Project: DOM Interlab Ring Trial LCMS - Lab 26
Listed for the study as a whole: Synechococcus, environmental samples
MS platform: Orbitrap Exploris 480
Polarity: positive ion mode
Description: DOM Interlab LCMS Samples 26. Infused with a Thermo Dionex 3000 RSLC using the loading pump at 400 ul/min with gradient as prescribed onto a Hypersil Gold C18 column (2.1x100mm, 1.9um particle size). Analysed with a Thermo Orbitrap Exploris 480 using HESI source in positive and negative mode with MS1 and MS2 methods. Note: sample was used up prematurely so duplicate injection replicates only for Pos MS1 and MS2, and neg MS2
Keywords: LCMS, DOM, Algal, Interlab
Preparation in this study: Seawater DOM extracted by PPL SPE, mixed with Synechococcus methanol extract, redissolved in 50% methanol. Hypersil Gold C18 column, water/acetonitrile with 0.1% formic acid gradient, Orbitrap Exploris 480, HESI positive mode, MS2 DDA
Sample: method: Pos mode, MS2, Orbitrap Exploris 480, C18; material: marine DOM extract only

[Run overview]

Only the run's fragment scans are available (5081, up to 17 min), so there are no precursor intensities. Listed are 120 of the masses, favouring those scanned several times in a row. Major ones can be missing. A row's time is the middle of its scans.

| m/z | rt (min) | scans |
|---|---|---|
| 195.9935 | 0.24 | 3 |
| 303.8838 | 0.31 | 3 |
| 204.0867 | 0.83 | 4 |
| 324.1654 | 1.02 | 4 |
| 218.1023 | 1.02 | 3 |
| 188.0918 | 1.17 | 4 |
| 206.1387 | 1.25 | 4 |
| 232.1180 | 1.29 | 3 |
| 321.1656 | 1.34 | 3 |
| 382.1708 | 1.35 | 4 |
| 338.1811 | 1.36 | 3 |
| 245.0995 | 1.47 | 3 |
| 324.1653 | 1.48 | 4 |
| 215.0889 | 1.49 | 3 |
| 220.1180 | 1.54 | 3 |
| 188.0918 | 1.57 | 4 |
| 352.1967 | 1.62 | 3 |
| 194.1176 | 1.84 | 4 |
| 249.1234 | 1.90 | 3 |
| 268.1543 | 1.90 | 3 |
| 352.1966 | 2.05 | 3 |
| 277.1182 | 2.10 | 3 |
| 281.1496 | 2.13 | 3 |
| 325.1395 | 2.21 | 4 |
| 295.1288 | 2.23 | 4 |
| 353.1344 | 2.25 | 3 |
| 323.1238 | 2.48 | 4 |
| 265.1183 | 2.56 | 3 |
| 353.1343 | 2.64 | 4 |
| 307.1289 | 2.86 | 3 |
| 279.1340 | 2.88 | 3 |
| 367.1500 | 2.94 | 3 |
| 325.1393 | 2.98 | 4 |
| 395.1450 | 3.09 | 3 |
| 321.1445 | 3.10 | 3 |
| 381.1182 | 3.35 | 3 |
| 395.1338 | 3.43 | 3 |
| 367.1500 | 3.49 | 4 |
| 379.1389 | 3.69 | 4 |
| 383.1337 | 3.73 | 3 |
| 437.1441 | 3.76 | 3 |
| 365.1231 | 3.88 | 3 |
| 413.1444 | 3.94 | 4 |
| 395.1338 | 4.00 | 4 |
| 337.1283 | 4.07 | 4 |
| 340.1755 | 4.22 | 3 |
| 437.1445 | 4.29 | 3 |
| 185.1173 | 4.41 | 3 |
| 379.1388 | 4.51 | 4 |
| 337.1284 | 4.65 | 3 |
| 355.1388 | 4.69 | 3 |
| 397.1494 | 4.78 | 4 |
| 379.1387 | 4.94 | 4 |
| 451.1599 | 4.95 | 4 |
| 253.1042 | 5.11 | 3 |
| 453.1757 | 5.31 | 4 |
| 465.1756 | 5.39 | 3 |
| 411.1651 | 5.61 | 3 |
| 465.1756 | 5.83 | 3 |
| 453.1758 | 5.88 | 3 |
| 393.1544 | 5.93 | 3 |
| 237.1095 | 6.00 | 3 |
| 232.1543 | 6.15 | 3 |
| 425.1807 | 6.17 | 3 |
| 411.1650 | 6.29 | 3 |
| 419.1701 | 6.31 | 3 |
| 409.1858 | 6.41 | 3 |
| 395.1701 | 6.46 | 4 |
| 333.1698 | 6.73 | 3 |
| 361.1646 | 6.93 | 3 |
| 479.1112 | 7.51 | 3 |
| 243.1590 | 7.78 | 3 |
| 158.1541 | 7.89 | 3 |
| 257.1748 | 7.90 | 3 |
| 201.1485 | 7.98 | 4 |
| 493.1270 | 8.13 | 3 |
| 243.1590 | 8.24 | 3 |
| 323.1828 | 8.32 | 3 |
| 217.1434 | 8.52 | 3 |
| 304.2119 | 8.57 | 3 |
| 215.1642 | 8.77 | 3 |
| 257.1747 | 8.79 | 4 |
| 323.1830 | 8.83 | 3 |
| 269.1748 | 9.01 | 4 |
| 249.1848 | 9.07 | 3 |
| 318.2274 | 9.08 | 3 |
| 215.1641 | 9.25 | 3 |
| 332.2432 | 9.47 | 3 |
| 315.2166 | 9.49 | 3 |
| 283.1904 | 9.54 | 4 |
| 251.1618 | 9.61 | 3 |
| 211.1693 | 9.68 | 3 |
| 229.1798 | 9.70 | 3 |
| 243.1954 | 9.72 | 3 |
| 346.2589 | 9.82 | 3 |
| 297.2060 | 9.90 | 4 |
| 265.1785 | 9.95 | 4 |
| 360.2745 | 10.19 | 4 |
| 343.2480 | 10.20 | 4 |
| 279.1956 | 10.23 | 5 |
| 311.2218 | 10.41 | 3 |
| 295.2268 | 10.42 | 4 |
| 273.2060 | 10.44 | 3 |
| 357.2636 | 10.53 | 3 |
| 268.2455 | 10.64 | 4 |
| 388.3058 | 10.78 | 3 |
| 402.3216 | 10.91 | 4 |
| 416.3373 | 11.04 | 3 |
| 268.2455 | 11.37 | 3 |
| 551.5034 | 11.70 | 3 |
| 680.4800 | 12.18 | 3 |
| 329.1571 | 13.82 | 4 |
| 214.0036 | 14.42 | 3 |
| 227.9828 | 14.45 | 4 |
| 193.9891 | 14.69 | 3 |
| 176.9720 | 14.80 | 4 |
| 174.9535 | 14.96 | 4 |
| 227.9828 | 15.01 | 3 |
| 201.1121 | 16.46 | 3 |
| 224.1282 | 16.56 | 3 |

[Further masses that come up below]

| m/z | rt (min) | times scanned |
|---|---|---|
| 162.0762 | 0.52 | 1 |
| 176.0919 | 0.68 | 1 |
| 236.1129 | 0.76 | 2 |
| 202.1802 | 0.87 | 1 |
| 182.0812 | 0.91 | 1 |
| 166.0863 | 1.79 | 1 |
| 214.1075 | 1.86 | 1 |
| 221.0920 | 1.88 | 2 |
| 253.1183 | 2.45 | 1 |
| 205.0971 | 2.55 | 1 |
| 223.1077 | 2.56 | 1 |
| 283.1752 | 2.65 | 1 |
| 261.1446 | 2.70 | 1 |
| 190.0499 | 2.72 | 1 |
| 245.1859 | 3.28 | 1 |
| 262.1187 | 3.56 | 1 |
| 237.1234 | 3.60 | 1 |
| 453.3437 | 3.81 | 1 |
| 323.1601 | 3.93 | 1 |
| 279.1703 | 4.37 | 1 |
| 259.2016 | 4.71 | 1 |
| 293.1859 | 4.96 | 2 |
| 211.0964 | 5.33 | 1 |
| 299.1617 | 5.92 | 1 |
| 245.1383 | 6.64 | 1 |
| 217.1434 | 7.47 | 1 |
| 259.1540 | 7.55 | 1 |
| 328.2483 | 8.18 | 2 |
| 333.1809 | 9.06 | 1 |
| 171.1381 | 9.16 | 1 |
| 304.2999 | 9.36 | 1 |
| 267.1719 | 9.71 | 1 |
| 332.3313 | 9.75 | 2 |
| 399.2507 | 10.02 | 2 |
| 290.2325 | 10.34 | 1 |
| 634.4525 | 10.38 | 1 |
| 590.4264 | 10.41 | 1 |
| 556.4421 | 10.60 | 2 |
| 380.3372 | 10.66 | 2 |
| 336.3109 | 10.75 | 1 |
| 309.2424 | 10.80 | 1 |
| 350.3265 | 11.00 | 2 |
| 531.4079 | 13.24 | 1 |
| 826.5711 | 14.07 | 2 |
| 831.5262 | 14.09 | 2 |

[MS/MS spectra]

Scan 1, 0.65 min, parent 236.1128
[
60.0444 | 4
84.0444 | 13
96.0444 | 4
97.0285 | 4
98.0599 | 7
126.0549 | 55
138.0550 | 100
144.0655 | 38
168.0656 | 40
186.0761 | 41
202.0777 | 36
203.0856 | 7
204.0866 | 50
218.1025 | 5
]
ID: [M+H]+ of C9H17NO6; probably Methyl 2-acetamido-2-deoxy-glucopyranoside, COC1OC(CO)C(O)C(O)C1NC(C)=O or a near isomer. Class: Organooxygen compounds.
Peaks: 60.0444 C2H6NO+; 84.0444 C4H6NO+; 97.0285 C5H5O2+; 98.0599 C5H8NO+; 126.0549 C6H8NO2+; 138.0550 C7H8NO2+; 144.0655 C6H10NO3+; 168.0656 C8H10NO3+; 186.0761 C8H12NO4+; 204.0866 C8H14NO5+; 218.1025 C9H16NO5+

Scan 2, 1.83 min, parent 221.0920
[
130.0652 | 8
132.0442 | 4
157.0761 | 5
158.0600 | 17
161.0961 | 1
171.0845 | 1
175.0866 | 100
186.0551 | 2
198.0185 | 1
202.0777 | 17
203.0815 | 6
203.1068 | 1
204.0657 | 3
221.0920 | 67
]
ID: Tentatively Oxindolylalanine, NC(CC1C(=O)Nc2ccccc21)C(=O)O (C11H12N2O3, [M+H]+). Class: Indoles and derivatives.
Ranked candidates for C11H12N2O3 [M+H]+: Oxindolylalanine, NC(CC1C(=O)Nc2ccccc21)C(=O)O 0.63; O=C(O)C1CC2c3ccccc3NOC2N1 0.04; 2-(3-amino-2-oxo-3,4-dihydro-1H-quinolin-4-yl)acetic acid, NC1C(=O)Nc2ccccc2C1CC(=O)O 0.04; O=C(O)C1CC2(O)c3ccccc3NC2N1 0.03; other 0.26
Peaks: 130.0652 C9H8N+; 157.0761 C10H9N2+; 158.0600 C10H8NO+; 175.0866 C10H11N2O+; 221.0920 C11H13N2O3+ precursor

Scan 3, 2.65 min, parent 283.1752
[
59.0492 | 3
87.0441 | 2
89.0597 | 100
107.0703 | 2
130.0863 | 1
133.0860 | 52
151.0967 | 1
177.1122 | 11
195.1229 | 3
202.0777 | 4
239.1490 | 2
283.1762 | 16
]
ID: Neutral formula C12H26O7 ([M+H]+); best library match Hexaethylene glycol, SMILES OCCOCCOCCOCCOCCOCCO. (Organic oxygen compounds / Organooxygen compounds).
Peaks: 87.0441 C4H7O2+; 89.0597 C4H9O2+ (*CCOCCO); 133.0860 C6H13O3+ (*CCOCCOCCO); 151.0967 C6H15O4+ (*OCCOCCOCCO); 177.1122 C8H17O4+ (*CCOCCOCCOCCO); 195.1229 C8H19O5+ (*OCCOCCOCCOCCO); 239.1490 C10H23O6+; 283.1762 C12H27O7+ precursor

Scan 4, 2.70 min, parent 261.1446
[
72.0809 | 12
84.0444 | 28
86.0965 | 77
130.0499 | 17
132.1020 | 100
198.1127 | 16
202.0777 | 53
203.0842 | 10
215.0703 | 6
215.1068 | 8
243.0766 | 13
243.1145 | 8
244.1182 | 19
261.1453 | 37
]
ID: [M+H]+ of C11H20N2O5; a weak lead is gamma-Glutamylleucine, CC(C)CC(NC(=O)CCC(N)C(=O)O)C(=O)O or something close to it. Class: Carboxylic acids and derivatives.
Ranked candidates for C11H20N2O5 [M+H]+: gamma-Glutamylleucine, CC(C)CC(NC(=O)CCC(N)C(=O)O)C(=O)O 0.43; gamma-Glu-Ile, CCC(C)C(NC(=O)CCC(N)C(=O)O)C(=O)O 0.23; other 0.34
Peaks: 72.0809 C4H10N+; 84.0444 C4H6NO+; 86.0965 C5H12N+; 130.0499 C5H8NO3+; 132.1020 C6H14NO2+; 198.1127 C10H16NO3+; 244.1182 C11H18NO5+; 261.1453 C11H21N2O5+ precursor

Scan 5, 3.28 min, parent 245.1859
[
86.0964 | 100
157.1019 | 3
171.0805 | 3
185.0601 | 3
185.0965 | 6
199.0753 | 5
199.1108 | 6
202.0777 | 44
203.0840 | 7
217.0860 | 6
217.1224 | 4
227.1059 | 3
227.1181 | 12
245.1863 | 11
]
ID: [M+H]+ of C12H24N2O3; a weak lead is Leucylleucine, CC(C)CC(N)C(=O)NC(CC(C)C)C(=O)O or something close to it. Class: Carboxylic acids and derivatives.
Ranked candidates for C12H24N2O3 [M+H]+: Leucylleucine, CC(C)CC(N)C(=O)NC(CC(C)C)C(=O)O 0.08; H-Leu-Ile-OH, CCC(C)C(NC(=O)C(N)CC(C)C)C(=O)O 0.06; other 0.86
Peaks: 86.0964 C5H12N+; 245.1863 C12H25N2O3+ precursor

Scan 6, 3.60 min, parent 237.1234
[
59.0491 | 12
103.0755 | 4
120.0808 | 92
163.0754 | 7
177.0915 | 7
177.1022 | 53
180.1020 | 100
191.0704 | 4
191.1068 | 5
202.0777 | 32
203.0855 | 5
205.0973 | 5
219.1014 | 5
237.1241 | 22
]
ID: [M+H]+ of C12H16N2O3; a weak lead is methyl (2S)-2-[(2-aminoacetyl)amino]-3-phenylpropanoate, COC(=O)C(Cc1ccccc1)NC(=O)CN or something close to it. Class: Carboxylic acids and derivatives.
Peaks: 59.0491 C3H7O+; 103.0755 C5H11O2+; 120.0808 C8H10N+; 163.0754 C10H11O2+; 177.0915 C11H13O2+; 177.1022 C10H13N2O+; 180.1020 C10H14NO2+; 191.0704 C11H11O3+; 205.0973 C11H13N2O2+; 237.1241 C12H17N2O3+ precursor

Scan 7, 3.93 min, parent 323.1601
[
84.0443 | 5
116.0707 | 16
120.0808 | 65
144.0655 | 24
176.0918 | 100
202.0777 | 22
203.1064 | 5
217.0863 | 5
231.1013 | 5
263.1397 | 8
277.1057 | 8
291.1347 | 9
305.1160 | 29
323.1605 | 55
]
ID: [M+H]+ of C16H22N2O5; a weak lead is COC(=O)CCC(NC(=O)C(N)Cc1ccccc1)C(=O)OC or something close to it. Class: Carboxylic acids and derivatives.
Peaks: 84.0443 C4H6NO+; 116.0707 C5H10NO2+; 120.0808 C8H10N+; 144.0655 C6H10NO3+; 176.0918 C7H14NO4+; 203.1064 C13H15O2+; 217.0863 C13H13O3+; 231.1013 C14H15O3+; 263.1397 C14H19N2O3+; 291.1347 C15H19N2O4+; 323.1605 C16H23N2O5+ precursor

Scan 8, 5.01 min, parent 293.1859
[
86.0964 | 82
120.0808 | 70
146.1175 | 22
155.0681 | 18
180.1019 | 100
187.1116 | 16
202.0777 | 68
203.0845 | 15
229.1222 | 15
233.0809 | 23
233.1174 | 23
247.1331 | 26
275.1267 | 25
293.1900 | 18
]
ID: [M+H]+ of C16H24N2O3; a weak lead is COC(=O)C(Cc1ccccc1)NC(=O)C(N)CC(C)C or something close to it. Class: Carboxylic acids and derivatives.
Ranked candidates for C16H24N2O3 [M+H]+: COC(=O)C(Cc1ccccc1)NC(=O)C(N)CC(C)C 0.23; other 0.77
Peaks: 86.0964 C5H12N+; 120.0808 C8H10N+; 146.1175 C7H16NO2+; 180.1019 C10H14NO2+; 187.1116 C13H15O+; 229.1222 C15H17O2+; 233.1174 C14H17O3+; 247.1331 C15H19O3+

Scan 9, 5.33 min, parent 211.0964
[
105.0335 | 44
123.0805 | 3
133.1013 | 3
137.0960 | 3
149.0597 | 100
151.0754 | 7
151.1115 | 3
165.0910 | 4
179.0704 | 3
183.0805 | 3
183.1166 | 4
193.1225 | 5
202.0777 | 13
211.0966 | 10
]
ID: Tentatively 2-(2-Hydroxyethoxy)ethyl benzoate, O=C(OCCOCCO)c1ccccc1 (C11H14O4, [M+H]+). Class: Benzene and substituted derivatives.
Ranked candidates for C11H14O4 [M+H]+: 2-(2-Hydroxyethoxy)ethyl benzoate, O=C(OCCOCCO)c1ccccc1 0.54; other 0.46
Peaks: 105.0335 C7H5O+; 149.0597 C9H9O2+; 151.0754 C9H11O2+; 211.0966 C11H15O4+ precursor

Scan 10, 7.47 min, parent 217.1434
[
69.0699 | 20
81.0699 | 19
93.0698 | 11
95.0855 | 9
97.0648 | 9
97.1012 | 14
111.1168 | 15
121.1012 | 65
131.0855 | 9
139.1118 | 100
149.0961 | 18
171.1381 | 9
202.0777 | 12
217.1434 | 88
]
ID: [M+H]+ of 10-Methoxy-10-oxodecanoic acid (C11H20O4); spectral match. O=C(O)CCCCCCCCC(=O)OC. Compound class: Organic acids and derivatives / Hydroxy acids and derivatives.
Peaks: 69.0699 C5H9+; 81.0699 C6H9+; 93.0698 C7H9+; 95.0855 C7H11+; 97.0648 C6H9O+; 97.1012 C7H13+; 111.1168 C8H15+; 121.1012 C9H13+; 131.0855 C10H11+; 139.1118 C9H15O+; 149.0961 C10H13O+; 171.1381 C10H19O2+; 217.1434 C11H21O4+ precursor

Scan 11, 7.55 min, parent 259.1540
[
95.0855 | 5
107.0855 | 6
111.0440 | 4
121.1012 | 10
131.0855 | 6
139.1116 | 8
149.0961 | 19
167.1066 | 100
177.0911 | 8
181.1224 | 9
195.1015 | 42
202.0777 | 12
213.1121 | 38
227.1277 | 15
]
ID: [M+H]+ of C13H22O5; a weak lead is dimethyl 4-oxoundecanedioate, COC(=O)CCCCCCC(=O)CCC(=O)OC or something close to it.
Ranked candidates for C13H22O5 [M+H]+: dimethyl 4-oxoundecanedioate, COC(=O)CCCCCCC(=O)CCC(=O)OC 0.14; other 0.86
Peaks: 95.0855 C7H11+; 107.0855 C8H11+; 121.1012 C9H13+; 131.0855 C10H11+; 139.1116 C9H15O+; 149.0961 C10H13O+; 167.1066 C10H15O2+; 177.0911 C11H13O2+; 181.1224 C11H17O2+; 195.1015 C11H15O3+; 213.1121 C11H17O4+; 227.1277 C12H19O4+

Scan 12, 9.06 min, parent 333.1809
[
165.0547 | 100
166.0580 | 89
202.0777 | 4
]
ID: C18H24N2O4, seen as [M+H]+; assigned to Isoxaben, CCC(C)(CC)c1cc(NC(=O)c2c(OC)cccc2OC)on1. Class: Benzene and substituted derivatives.
Ranked candidates for C18H24N2O4 [M+H]+: Isoxaben, CCC(C)(CC)c1cc(NC(=O)c2c(OC)cccc2OC)on1 0.94; other 0.06
Peaks: 165.0547 C9H9O3+ (*C(=O)c1c(OC)cccc1OC)

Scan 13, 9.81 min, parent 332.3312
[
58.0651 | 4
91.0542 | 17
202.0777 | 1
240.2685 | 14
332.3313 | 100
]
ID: [M]+ of C23H42N: Benzyl-dimethyl-tetradecylammonium, CCCCCCCCCCCCCC[N+](C)(C)Cc1ccccc1, or an isomer much like it. Class: Benzene and substituted derivatives.
Peaks: 58.0651 C3H8N+; 91.0542 C7H7+; 240.2685 C16H34N+; 332.3313 C23H42N+ precursor

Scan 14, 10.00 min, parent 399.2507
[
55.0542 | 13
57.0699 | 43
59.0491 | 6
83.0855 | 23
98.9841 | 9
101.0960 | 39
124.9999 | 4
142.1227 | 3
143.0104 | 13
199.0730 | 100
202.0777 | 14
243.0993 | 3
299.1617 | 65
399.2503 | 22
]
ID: C18H39O7P, seen as [M+H]+; assigned to Tri(butoxyethyl)phosphate, CCCCOCCOP(=O)(OCCOCCCC)OCCOCCCC. Class: Organic phosphoric acids and derivatives.
Ranked candidates for C18H39O7P [M+H]+: Tri(butoxyethyl)phosphate, CCCCOCCOP(=O)(OCCOCCCC)OCCOCCCC 0.97; other 0.03
Peaks: 55.0542 C4H7+; 57.0699 C4H9+ (*CCCC); 59.0491 C3H7O+; 83.0855 C6H11+; 98.9841 H4O4P+; 101.0960 C6H13O+ (*CCOCCCC); 143.0104 C2H8O5P+; 199.0730 C6H16O5P+; 299.1617 C12H28O6P+ (*OP(=O)(OCCOCCCC)OCCOCCCC); 399.2503 C18H40O7P+ precursor

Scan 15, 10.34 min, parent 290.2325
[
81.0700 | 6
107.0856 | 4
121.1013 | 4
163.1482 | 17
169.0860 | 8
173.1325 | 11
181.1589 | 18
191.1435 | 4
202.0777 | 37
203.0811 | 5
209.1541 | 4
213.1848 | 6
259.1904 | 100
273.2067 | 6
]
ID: [M+NH4]+ of C15H28O4; a weak lead is Dimethyl brassylate, COC(=O)CCCCCCCCCCCC(=O)OC or something close to it. Class: Fatty Acyls.
Ranked candidates for C15H28O4 [M+NH4]+: Dimethyl brassylate, COC(=O)CCCCCCCCCCCC(=O)OC 0.27; other 0.73
Peaks: 81.0700 C6H9+; 107.0856 C8H11+; 121.1013 C9H13+; 163.1482 C12H19+; 173.1325 C13H17+; 181.1589 C12H21O+; 191.1435 C13H19O+; 213.1848 C13H25O2+; 259.1904 C14H27O4+; 273.2067 C15H29O4+

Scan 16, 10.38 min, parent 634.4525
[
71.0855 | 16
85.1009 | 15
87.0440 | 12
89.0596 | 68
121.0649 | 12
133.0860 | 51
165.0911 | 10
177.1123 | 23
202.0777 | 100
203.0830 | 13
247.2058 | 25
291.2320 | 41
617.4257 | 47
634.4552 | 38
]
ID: Likely Nonoxynol-9, CCCCCCCCCc1ccc(OCCOCCOCCOCCOCCOCCOCCOCCOCCO)cc1 (C33H60O10, [M+NH4]+).
Ranked candidates for C33H60O10 [M+NH4]+: Nonoxynol-9, CCCCCCCCCc1ccc(OCCOCCOCCOCCOCCOCCOCCOCCOCCO)cc1 0.78; CCCCCCC(C)(C)c1ccc(OCCOCCOCCOCCOCCOCCOCCOCCOCCO)cc1 0.08; CCCCCCCCCc1ccccc1OCCOCCOCCOCCOCCOCCOCCOCCOCCO 0.04; CCC(C)CCC(CC)c1ccc(OCCOCCOCCOCCOCCOCCOCCOCCOCCO)cc1 0.04; other 0.06
Peaks: 71.0855 C5H11+ (*CCCCC); 85.1009 C6H13+ (*CCCCCC); 87.0440 C4H7O2+; 89.0596 C4H9O2+ (*CCOCCO); 121.0649 C8H9O+; 133.0860 C6H13O3+ (*CCOCCOCCO); 165.0911 C10H13O2+; 177.1123 C8H17O4+ (*CCOCCOCCOCCO); 247.2058 C17H27O+ (*CCOc1ccc(CCCCCCCCC)cc1); 291.2320 C19H31O2+ (*CCOCCOc1ccc(CCCCCCCCC)cc1); 617.4257 C33H61O10+; 634.4552 C33H64NO10+ precursor

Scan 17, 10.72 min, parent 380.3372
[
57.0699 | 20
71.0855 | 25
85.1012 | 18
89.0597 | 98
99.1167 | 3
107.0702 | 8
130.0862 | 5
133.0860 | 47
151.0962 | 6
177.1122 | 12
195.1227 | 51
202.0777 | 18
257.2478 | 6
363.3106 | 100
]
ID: [M+NH4]+ of C20H42O5; probably 3,6,9,12-Tetraoxatetracosan-1-ol, CCCCCCCCCCCCOCCOCCOCCOCCO or a near isomer. Class: Organooxygen compounds.
Peaks: 57.0699 C4H9+; 71.0855 C5H11+; 85.1012 C6H13+; 107.0702 C4H11O3+; 151.0962 C6H15O4+; 195.1227 C8H19O5+; 363.3106 C20H43O5+

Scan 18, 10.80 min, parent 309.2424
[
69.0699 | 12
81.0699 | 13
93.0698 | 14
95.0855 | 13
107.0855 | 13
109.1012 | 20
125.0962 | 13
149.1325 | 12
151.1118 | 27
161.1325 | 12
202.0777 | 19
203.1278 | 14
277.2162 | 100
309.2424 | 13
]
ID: Likely the lipid FA 18:3;O methyl ester (C19H32O3, [M+H]+).
Peaks: 69.0699 C5H9+; 81.0699 C6H9+; 93.0698 C7H9+; 95.0855 C7H11+; 107.0855 C8H11+; 109.1012 C8H13+; 125.0962 C8H13O+; 149.1325 C11H17+; 151.1118 C10H15O+; 161.1325 C12H17+; 277.2162 C18H29O2+; 309.2424 C19H33O3+ precursor

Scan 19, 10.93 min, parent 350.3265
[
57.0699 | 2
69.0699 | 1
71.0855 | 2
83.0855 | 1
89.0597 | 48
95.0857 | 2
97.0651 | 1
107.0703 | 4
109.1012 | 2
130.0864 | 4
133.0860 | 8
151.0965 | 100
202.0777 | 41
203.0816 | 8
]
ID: [M+NH4]+ of C19H40O4; a weak lead is 2-[2-(2-tridecoxyethoxy)ethoxy]ethanol, CCCCCCCCCCCCCOCCOCCOCCO or something close to it.
Ranked candidates for C19H40O4 [M+NH4]+: 2-[2-(2-tridecoxyethoxy)ethoxy]ethanol, CCCCCCCCCCCCCOCCOCCOCCO 0.38; 2-[2-(2-tridecan-2-yloxyethoxy)ethoxy]ethanol, CCCCCCCCCCCC(C)OCCOCCOCCO 0.05; 2-[2-(2-tridecan-6-yloxyethoxy)ethoxy]ethanol, CCCCCCCC(CCCCC)OCCOCCOCCO 0.04; other 0.53
Peaks: 151.0965 C6H15O4+

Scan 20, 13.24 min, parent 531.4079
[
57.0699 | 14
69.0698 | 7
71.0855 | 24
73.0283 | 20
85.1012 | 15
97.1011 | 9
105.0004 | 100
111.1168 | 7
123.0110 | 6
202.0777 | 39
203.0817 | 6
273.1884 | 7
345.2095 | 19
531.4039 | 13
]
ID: [M+H]+ of C30H58O5S; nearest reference C(CCC)CCCCCCCCOC(=O)CCSCCC(=O)OCCCCCCC(O)CCCCC, or a close isomer. The spectrum does not place double bonds or branches. Belongs to Organic acids and derivatives / Carboxylic acids and derivatives.
Peaks: 71.0855 C5H11+; 73.0283 C3H5O2+; 85.1012 C6H13+; 97.1011 C7H13+; 105.0004 C3H5O2S+; 111.1168 C8H15+; 123.0110 C3H7O3S+; 273.1884 C15H29O2S+; 345.2095 C18H33O4S+; 531.4039 C30H59O5S+ precursor

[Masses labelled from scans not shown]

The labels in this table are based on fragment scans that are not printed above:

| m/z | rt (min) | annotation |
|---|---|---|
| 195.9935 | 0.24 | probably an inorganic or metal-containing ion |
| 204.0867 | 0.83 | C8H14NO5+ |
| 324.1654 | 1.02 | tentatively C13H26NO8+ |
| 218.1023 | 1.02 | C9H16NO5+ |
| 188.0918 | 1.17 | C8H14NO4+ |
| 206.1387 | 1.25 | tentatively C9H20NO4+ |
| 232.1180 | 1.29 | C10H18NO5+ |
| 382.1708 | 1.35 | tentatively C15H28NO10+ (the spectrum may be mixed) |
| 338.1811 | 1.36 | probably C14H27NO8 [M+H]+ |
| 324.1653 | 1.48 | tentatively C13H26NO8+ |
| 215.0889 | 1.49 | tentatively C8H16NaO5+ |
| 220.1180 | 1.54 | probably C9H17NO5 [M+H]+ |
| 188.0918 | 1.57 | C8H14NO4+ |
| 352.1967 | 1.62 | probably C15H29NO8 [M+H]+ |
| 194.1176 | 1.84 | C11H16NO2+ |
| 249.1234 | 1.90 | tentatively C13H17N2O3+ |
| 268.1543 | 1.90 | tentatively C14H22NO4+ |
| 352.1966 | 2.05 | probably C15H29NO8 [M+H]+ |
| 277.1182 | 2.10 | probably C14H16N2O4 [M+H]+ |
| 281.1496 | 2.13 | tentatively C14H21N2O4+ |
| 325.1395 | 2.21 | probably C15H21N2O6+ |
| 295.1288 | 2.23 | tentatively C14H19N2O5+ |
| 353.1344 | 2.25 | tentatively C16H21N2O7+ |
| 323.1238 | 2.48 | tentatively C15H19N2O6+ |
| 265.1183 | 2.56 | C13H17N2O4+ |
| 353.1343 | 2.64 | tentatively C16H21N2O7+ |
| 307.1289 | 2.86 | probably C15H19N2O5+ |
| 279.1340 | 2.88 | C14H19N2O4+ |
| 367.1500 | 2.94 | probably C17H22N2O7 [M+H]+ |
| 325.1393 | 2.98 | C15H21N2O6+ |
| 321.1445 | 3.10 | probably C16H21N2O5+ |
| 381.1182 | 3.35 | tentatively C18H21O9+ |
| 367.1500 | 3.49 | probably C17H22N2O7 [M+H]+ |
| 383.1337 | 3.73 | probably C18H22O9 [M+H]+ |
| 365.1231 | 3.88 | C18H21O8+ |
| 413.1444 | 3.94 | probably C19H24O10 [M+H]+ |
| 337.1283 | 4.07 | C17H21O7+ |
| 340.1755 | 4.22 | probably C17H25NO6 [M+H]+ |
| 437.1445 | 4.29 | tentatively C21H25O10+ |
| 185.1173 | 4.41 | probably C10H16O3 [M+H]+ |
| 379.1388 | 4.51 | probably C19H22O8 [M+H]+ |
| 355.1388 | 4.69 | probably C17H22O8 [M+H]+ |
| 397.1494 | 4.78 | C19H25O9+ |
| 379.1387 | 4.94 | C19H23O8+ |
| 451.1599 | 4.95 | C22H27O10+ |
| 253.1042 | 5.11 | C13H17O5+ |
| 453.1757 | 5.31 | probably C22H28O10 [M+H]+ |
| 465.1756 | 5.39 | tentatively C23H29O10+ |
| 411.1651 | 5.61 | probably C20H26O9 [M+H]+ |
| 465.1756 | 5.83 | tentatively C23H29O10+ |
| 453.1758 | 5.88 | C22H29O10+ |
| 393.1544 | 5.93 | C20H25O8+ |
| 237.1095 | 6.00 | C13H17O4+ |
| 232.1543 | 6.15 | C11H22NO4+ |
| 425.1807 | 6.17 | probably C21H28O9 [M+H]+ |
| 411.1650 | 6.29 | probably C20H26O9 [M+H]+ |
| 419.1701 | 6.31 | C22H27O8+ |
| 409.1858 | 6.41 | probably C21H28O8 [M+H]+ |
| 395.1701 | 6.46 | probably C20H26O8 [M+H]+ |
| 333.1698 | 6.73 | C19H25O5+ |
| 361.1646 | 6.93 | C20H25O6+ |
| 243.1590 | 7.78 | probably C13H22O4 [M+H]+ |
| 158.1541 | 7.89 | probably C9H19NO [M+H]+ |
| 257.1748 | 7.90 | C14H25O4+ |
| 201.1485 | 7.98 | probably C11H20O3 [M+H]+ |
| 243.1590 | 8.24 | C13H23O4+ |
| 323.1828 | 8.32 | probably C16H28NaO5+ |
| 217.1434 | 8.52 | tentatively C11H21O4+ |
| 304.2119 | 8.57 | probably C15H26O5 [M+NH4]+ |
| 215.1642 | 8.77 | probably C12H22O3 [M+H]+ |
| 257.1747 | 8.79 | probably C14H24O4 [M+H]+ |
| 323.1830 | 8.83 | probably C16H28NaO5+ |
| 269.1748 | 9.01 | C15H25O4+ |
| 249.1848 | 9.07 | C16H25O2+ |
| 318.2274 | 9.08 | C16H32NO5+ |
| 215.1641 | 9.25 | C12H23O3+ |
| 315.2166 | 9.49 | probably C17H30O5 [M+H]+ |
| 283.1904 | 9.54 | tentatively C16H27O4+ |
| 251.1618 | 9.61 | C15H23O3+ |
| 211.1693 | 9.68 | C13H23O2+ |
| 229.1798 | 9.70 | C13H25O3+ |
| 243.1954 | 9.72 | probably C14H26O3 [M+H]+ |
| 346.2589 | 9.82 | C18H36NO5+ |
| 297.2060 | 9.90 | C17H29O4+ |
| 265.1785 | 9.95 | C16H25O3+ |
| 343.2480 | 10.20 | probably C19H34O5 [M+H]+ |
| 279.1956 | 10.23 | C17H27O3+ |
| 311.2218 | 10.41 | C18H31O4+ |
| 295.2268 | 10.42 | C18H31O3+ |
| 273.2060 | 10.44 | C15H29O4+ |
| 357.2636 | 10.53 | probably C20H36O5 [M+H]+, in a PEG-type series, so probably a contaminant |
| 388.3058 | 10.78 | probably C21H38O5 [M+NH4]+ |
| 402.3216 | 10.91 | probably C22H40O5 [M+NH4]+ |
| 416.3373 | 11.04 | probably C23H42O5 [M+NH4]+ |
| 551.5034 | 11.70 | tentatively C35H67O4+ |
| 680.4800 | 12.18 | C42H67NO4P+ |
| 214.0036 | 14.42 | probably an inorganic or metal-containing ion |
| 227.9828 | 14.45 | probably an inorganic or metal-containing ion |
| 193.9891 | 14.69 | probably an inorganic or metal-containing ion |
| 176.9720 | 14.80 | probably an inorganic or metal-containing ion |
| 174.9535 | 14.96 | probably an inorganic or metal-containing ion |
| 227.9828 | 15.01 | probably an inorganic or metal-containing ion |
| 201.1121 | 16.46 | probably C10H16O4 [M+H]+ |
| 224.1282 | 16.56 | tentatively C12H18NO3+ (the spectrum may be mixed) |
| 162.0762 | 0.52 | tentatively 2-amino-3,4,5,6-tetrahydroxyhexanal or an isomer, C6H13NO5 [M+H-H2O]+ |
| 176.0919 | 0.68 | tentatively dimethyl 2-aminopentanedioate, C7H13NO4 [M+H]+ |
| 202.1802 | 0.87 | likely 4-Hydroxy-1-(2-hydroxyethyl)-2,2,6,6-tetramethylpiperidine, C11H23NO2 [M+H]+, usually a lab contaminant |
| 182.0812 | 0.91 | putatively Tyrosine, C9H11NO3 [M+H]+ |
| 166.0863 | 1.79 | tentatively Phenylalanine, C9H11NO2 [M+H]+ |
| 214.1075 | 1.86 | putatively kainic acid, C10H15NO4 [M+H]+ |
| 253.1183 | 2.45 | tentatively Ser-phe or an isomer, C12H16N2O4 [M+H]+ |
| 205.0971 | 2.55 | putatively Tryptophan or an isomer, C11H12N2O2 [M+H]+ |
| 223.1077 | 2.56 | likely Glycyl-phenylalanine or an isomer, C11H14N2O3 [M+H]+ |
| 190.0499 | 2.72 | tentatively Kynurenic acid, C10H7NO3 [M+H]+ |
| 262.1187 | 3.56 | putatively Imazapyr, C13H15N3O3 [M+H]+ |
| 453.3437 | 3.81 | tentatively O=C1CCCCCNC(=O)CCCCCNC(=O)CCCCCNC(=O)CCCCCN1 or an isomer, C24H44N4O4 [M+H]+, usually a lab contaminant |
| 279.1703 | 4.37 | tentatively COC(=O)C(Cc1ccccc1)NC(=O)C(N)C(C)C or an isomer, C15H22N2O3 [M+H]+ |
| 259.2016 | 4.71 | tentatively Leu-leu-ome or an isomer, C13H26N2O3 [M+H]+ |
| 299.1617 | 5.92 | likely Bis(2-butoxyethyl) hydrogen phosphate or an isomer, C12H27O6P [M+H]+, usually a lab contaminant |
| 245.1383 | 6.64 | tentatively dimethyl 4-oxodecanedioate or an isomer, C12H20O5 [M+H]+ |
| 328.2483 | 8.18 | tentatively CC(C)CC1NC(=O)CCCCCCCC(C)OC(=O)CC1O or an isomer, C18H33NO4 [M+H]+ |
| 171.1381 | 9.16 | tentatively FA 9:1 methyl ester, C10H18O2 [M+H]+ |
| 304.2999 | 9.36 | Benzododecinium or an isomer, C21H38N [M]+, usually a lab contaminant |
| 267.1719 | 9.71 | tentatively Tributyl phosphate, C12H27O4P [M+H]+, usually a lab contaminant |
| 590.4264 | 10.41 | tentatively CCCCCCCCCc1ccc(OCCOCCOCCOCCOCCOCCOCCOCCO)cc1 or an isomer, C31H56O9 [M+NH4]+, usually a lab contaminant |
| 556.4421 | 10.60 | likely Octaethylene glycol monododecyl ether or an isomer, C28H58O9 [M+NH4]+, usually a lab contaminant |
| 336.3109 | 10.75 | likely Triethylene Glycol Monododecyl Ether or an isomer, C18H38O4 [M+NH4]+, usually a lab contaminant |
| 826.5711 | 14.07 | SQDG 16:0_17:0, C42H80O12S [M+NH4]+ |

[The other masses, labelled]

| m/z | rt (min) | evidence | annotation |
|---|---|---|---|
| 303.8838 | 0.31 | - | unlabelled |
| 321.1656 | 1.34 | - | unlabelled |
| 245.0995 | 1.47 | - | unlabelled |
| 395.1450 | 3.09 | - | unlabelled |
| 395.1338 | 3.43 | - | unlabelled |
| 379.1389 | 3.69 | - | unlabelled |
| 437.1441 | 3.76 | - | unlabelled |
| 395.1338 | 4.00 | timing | probably [M+H-H2O]+ of the molecule that gives 413.1444 (C19H24O10) |
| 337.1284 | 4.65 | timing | probably [M+H-H2O]+ of the molecule that gives 355.1388 (C17H22O8) |
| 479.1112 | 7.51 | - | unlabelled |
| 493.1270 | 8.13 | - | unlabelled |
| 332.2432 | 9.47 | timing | probably [M+NH4]+ of the molecule that gives 315.2166 (C17H30O5) |
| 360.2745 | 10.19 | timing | probably [M+NH4]+ of the molecule that gives 343.2480 (C19H34O5) |
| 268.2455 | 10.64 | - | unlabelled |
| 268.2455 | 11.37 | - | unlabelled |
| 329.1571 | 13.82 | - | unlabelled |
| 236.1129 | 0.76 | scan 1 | likely Methyl 2-acetamido-2-deoxy-glucopyranoside or an isomer, C9H17NO6 [M+H]+ |
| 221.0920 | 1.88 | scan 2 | tentatively Oxindolylalanine, C11H12N2O3 [M+H]+ |
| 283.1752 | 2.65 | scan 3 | putatively Hexaethylene glycol, C12H26O7 [M+H]+, usually a lab contaminant |
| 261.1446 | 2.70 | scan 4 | tentatively gamma-Glutamylleucine or an isomer, C11H20N2O5 [M+H]+ |
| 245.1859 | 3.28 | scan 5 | tentatively Leucylleucine or an isomer, C12H24N2O3 [M+H]+ |
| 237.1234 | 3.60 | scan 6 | tentatively methyl (2S)-2-[(2-aminoacetyl)amino]-3-phenylpropanoate or an isomer, C12H16N2O3 [M+H]+ |
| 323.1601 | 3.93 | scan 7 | tentatively COC(=O)CCC(NC(=O)C(N)Cc1ccccc1)C(=O)OC or an isomer, C16H22N2O5 [M+H]+ |
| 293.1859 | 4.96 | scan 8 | tentatively COC(=O)C(Cc1ccccc1)NC(=O)C(N)CC(C)C or an isomer, C16H24N2O3 [M+H]+ |
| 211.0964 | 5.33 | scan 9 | tentatively 2-(2-Hydroxyethoxy)ethyl benzoate, C11H14O4 [M+H]+, usually a lab contaminant |
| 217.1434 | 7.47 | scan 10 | putatively 10-Methoxy-10-oxodecanoic acid, C11H20O4 [M+H]+, usually a lab contaminant |
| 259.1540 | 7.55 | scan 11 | tentatively dimethyl 4-oxoundecanedioate or an isomer, C13H22O5 [M+H]+ |
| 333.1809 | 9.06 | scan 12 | Isoxaben, C18H24N2O4 [M+H]+ |
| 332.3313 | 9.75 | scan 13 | Benzyl-dimethyl-tetradecylammonium or an isomer, C23H42N [M]+, usually a lab contaminant |
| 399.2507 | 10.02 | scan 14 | Tri(butoxyethyl)phosphate, C18H39O7P [M+H]+, usually a lab contaminant |
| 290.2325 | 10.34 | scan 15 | tentatively Dimethyl brassylate or an isomer, C15H28O4 [M+NH4]+ |
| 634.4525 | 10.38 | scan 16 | likely Nonoxynol-9, C33H60O10 [M+NH4]+, usually a lab contaminant |
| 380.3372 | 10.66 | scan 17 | likely 3,6,9,12-Tetraoxatetracosan-1-ol or an isomer, C20H42O5 [M+NH4]+, usually a lab contaminant |
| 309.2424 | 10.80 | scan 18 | likely FA 18:3;O methyl ester, C19H32O3 [M+H]+ |
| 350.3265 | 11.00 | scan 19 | tentatively 2-[2-(2-tridecoxyethoxy)ethoxy]ethanol or an isomer, C19H40O4 [M+NH4]+, usually a lab contaminant |
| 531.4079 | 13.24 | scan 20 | tentatively CCCCCCCCCCCCOC(=O)CCSCCC(=O)OCCCCCCC(O)CCCCC or an isomer, C30H58O5S [M+H]+, usually a lab contaminant |
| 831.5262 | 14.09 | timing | probably [M+Na]+ of the molecule that gives 826.5711 (SQDG 16:0_17:0) |

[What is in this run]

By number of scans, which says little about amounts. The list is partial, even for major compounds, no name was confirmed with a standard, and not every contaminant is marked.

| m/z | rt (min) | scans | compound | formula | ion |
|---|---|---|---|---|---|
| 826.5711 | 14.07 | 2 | SQDG 16:0_17:0 | C42H80O12S | [M+NH4]+ |
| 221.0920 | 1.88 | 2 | tentatively Oxindolylalanine | C11H12N2O3 | [M+H]+ |
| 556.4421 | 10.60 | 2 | likely Octaethylene glycol monododecyl ether or an isomer, usually a lab contaminant | C28H58O9 | [M+NH4]+ |
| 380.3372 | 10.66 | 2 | likely 3,6,9,12-Tetraoxatetracosan-1-ol or an isomer, usually a lab contaminant | C20H42O5 | [M+NH4]+ |
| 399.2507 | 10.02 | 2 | Tri(butoxyethyl)phosphate, usually a lab contaminant | C18H39O7P | [M+H]+ |
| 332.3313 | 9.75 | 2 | Benzyl-dimethyl-tetradecylammonium or an isomer, usually a lab contaminant | C23H42N | [M]+ |
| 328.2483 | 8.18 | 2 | tentatively CC(C)CC1NC(=O)CCCCCCCC(C)OC(=O)CC1O or an isomer | C18H33NO4 | [M+H]+ |
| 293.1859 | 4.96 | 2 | tentatively COC(=O)C(Cc1ccccc1)NC(=O)C(N)CC(C)C or an isomer | C16H24N2O3 | [M+H]+ |
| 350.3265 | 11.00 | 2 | tentatively 2-[2-(2-tridecoxyethoxy)ethoxy]ethanol or an isomer, usually a lab contaminant | C19H40O4 | [M+NH4]+ |
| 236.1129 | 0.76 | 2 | likely Methyl 2-acetamido-2-deoxy-glucopyranoside or an isomer | C9H17NO6 | [M+H]+ |
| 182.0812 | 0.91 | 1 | putatively Tyrosine | C9H11NO3 | [M+H]+ |
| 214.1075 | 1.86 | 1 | putatively kainic acid | C10H15NO4 | [M+H]+ |
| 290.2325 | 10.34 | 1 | tentatively Dimethyl brassylate or an isomer | C15H28O4 | [M+NH4]+ |
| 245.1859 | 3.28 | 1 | tentatively Leucylleucine or an isomer | C12H24N2O3 | [M+H]+ |
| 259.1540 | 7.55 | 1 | tentatively dimethyl 4-oxoundecanedioate or an isomer | C13H22O5 | [M+H]+ |
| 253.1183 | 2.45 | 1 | tentatively Ser-phe or an isomer | C12H16N2O4 | [M+H]+ |
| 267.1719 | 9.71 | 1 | tentatively Tributyl phosphate, usually a lab contaminant | C12H27O4P | [M+H]+ |
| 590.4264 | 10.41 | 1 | tentatively CCCCCCCCCc1ccc(OCCOCCOCCOCCOCCOCCOCCOCCO)cc1 or an isomer, usually a lab contaminant | C31H56O9 | [M+NH4]+ |
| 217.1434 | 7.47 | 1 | putatively 10-Methoxy-10-oxodecanoic acid, usually a lab contaminant | C11H20O4 | [M+H]+ |
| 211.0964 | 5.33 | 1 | tentatively 2-(2-Hydroxyethoxy)ethyl benzoate, usually a lab contaminant | C11H14O4 | [M+H]+ |
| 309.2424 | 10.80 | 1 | likely FA 18:3;O methyl ester | C19H32O3 | [M+H]+ |
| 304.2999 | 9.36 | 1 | Benzododecinium or an isomer, usually a lab contaminant | C21H38N | [M]+ |
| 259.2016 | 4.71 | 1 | tentatively Leu-leu-ome or an isomer | C13H26N2O3 | [M+H]+ |
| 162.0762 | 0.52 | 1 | tentatively 2-amino-3,4,5,6-tetrahydroxyhexanal or an isomer | C6H13NO5 | [M+H-H2O]+ |
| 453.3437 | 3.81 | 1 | tentatively O=C1CCCCCNC(=O)CCCCCNC(=O)CCCCCNC(=O)CCCCCN1 or an isomer, usually a lab contaminant | C24H44N4O4 | [M+H]+ |
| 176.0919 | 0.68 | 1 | tentatively dimethyl 2-aminopentanedioate | C7H13NO4 | [M+H]+ |
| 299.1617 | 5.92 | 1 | likely Bis(2-butoxyethyl) hydrogen phosphate or an isomer, usually a lab contaminant | C12H27O6P | [M+H]+ |
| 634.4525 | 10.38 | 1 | likely Nonoxynol-9, usually a lab contaminant | C33H60O10 | [M+NH4]+ |
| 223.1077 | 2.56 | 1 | likely Glycyl-phenylalanine or an isomer | C11H14N2O3 | [M+H]+ |
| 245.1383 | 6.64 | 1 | tentatively dimethyl 4-oxodecanedioate or an isomer | C12H20O5 | [M+H]+ |
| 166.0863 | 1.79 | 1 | tentatively Phenylalanine | C9H11NO2 | [M+H]+ |
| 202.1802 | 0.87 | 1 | likely 4-Hydroxy-1-(2-hydroxyethyl)-2,2,6,6-tetramethylpiperidine, usually a lab contaminant | C11H23NO2 | [M+H]+ |
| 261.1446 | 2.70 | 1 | tentatively gamma-Glutamylleucine or an isomer | C11H20N2O5 | [M+H]+ |
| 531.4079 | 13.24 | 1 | tentatively CCCCCCCCCCCCOC(=O)CCSCCC(=O)OCCCCCCC(O)CCCCC or an isomer, usually a lab contaminant | C30H58O5S | [M+H]+ |
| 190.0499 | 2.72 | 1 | tentatively Kynurenic acid | C10H7NO3 | [M+H]+ |
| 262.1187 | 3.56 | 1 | putatively Imazapyr | C13H15N3O3 | [M+H]+ |
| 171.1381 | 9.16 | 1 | tentatively FA 9:1 methyl ester | C10H18O2 | [M+H]+ |
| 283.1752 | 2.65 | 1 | putatively Hexaethylene glycol, usually a lab contaminant | C12H26O7 | [M+H]+ |
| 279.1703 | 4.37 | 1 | tentatively COC(=O)C(Cc1ccccc1)NC(=O)C(N)C(C)C or an isomer | C15H22N2O3 | [M+H]+ |
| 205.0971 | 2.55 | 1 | putatively Tryptophan or an isomer | C11H12N2O2 | [M+H]+ |
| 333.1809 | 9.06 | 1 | Isoxaben | C18H24N2O4 | [M+H]+ |
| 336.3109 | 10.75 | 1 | likely Triethylene Glycol Monododecyl Ether or an isomer, usually a lab contaminant | C18H38O4 | [M+NH4]+ |
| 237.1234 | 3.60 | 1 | tentatively methyl (2S)-2-[(2-aminoacetyl)amino]-3-phenylpropanoate or an isomer | C12H16N2O3 | [M+H]+ |
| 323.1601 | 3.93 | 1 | tentatively COC(=O)CCC(NC(=O)C(N)Cc1ccccc1)C(=O)OC or an isomer | C16H22N2O5 | [M+H]+ |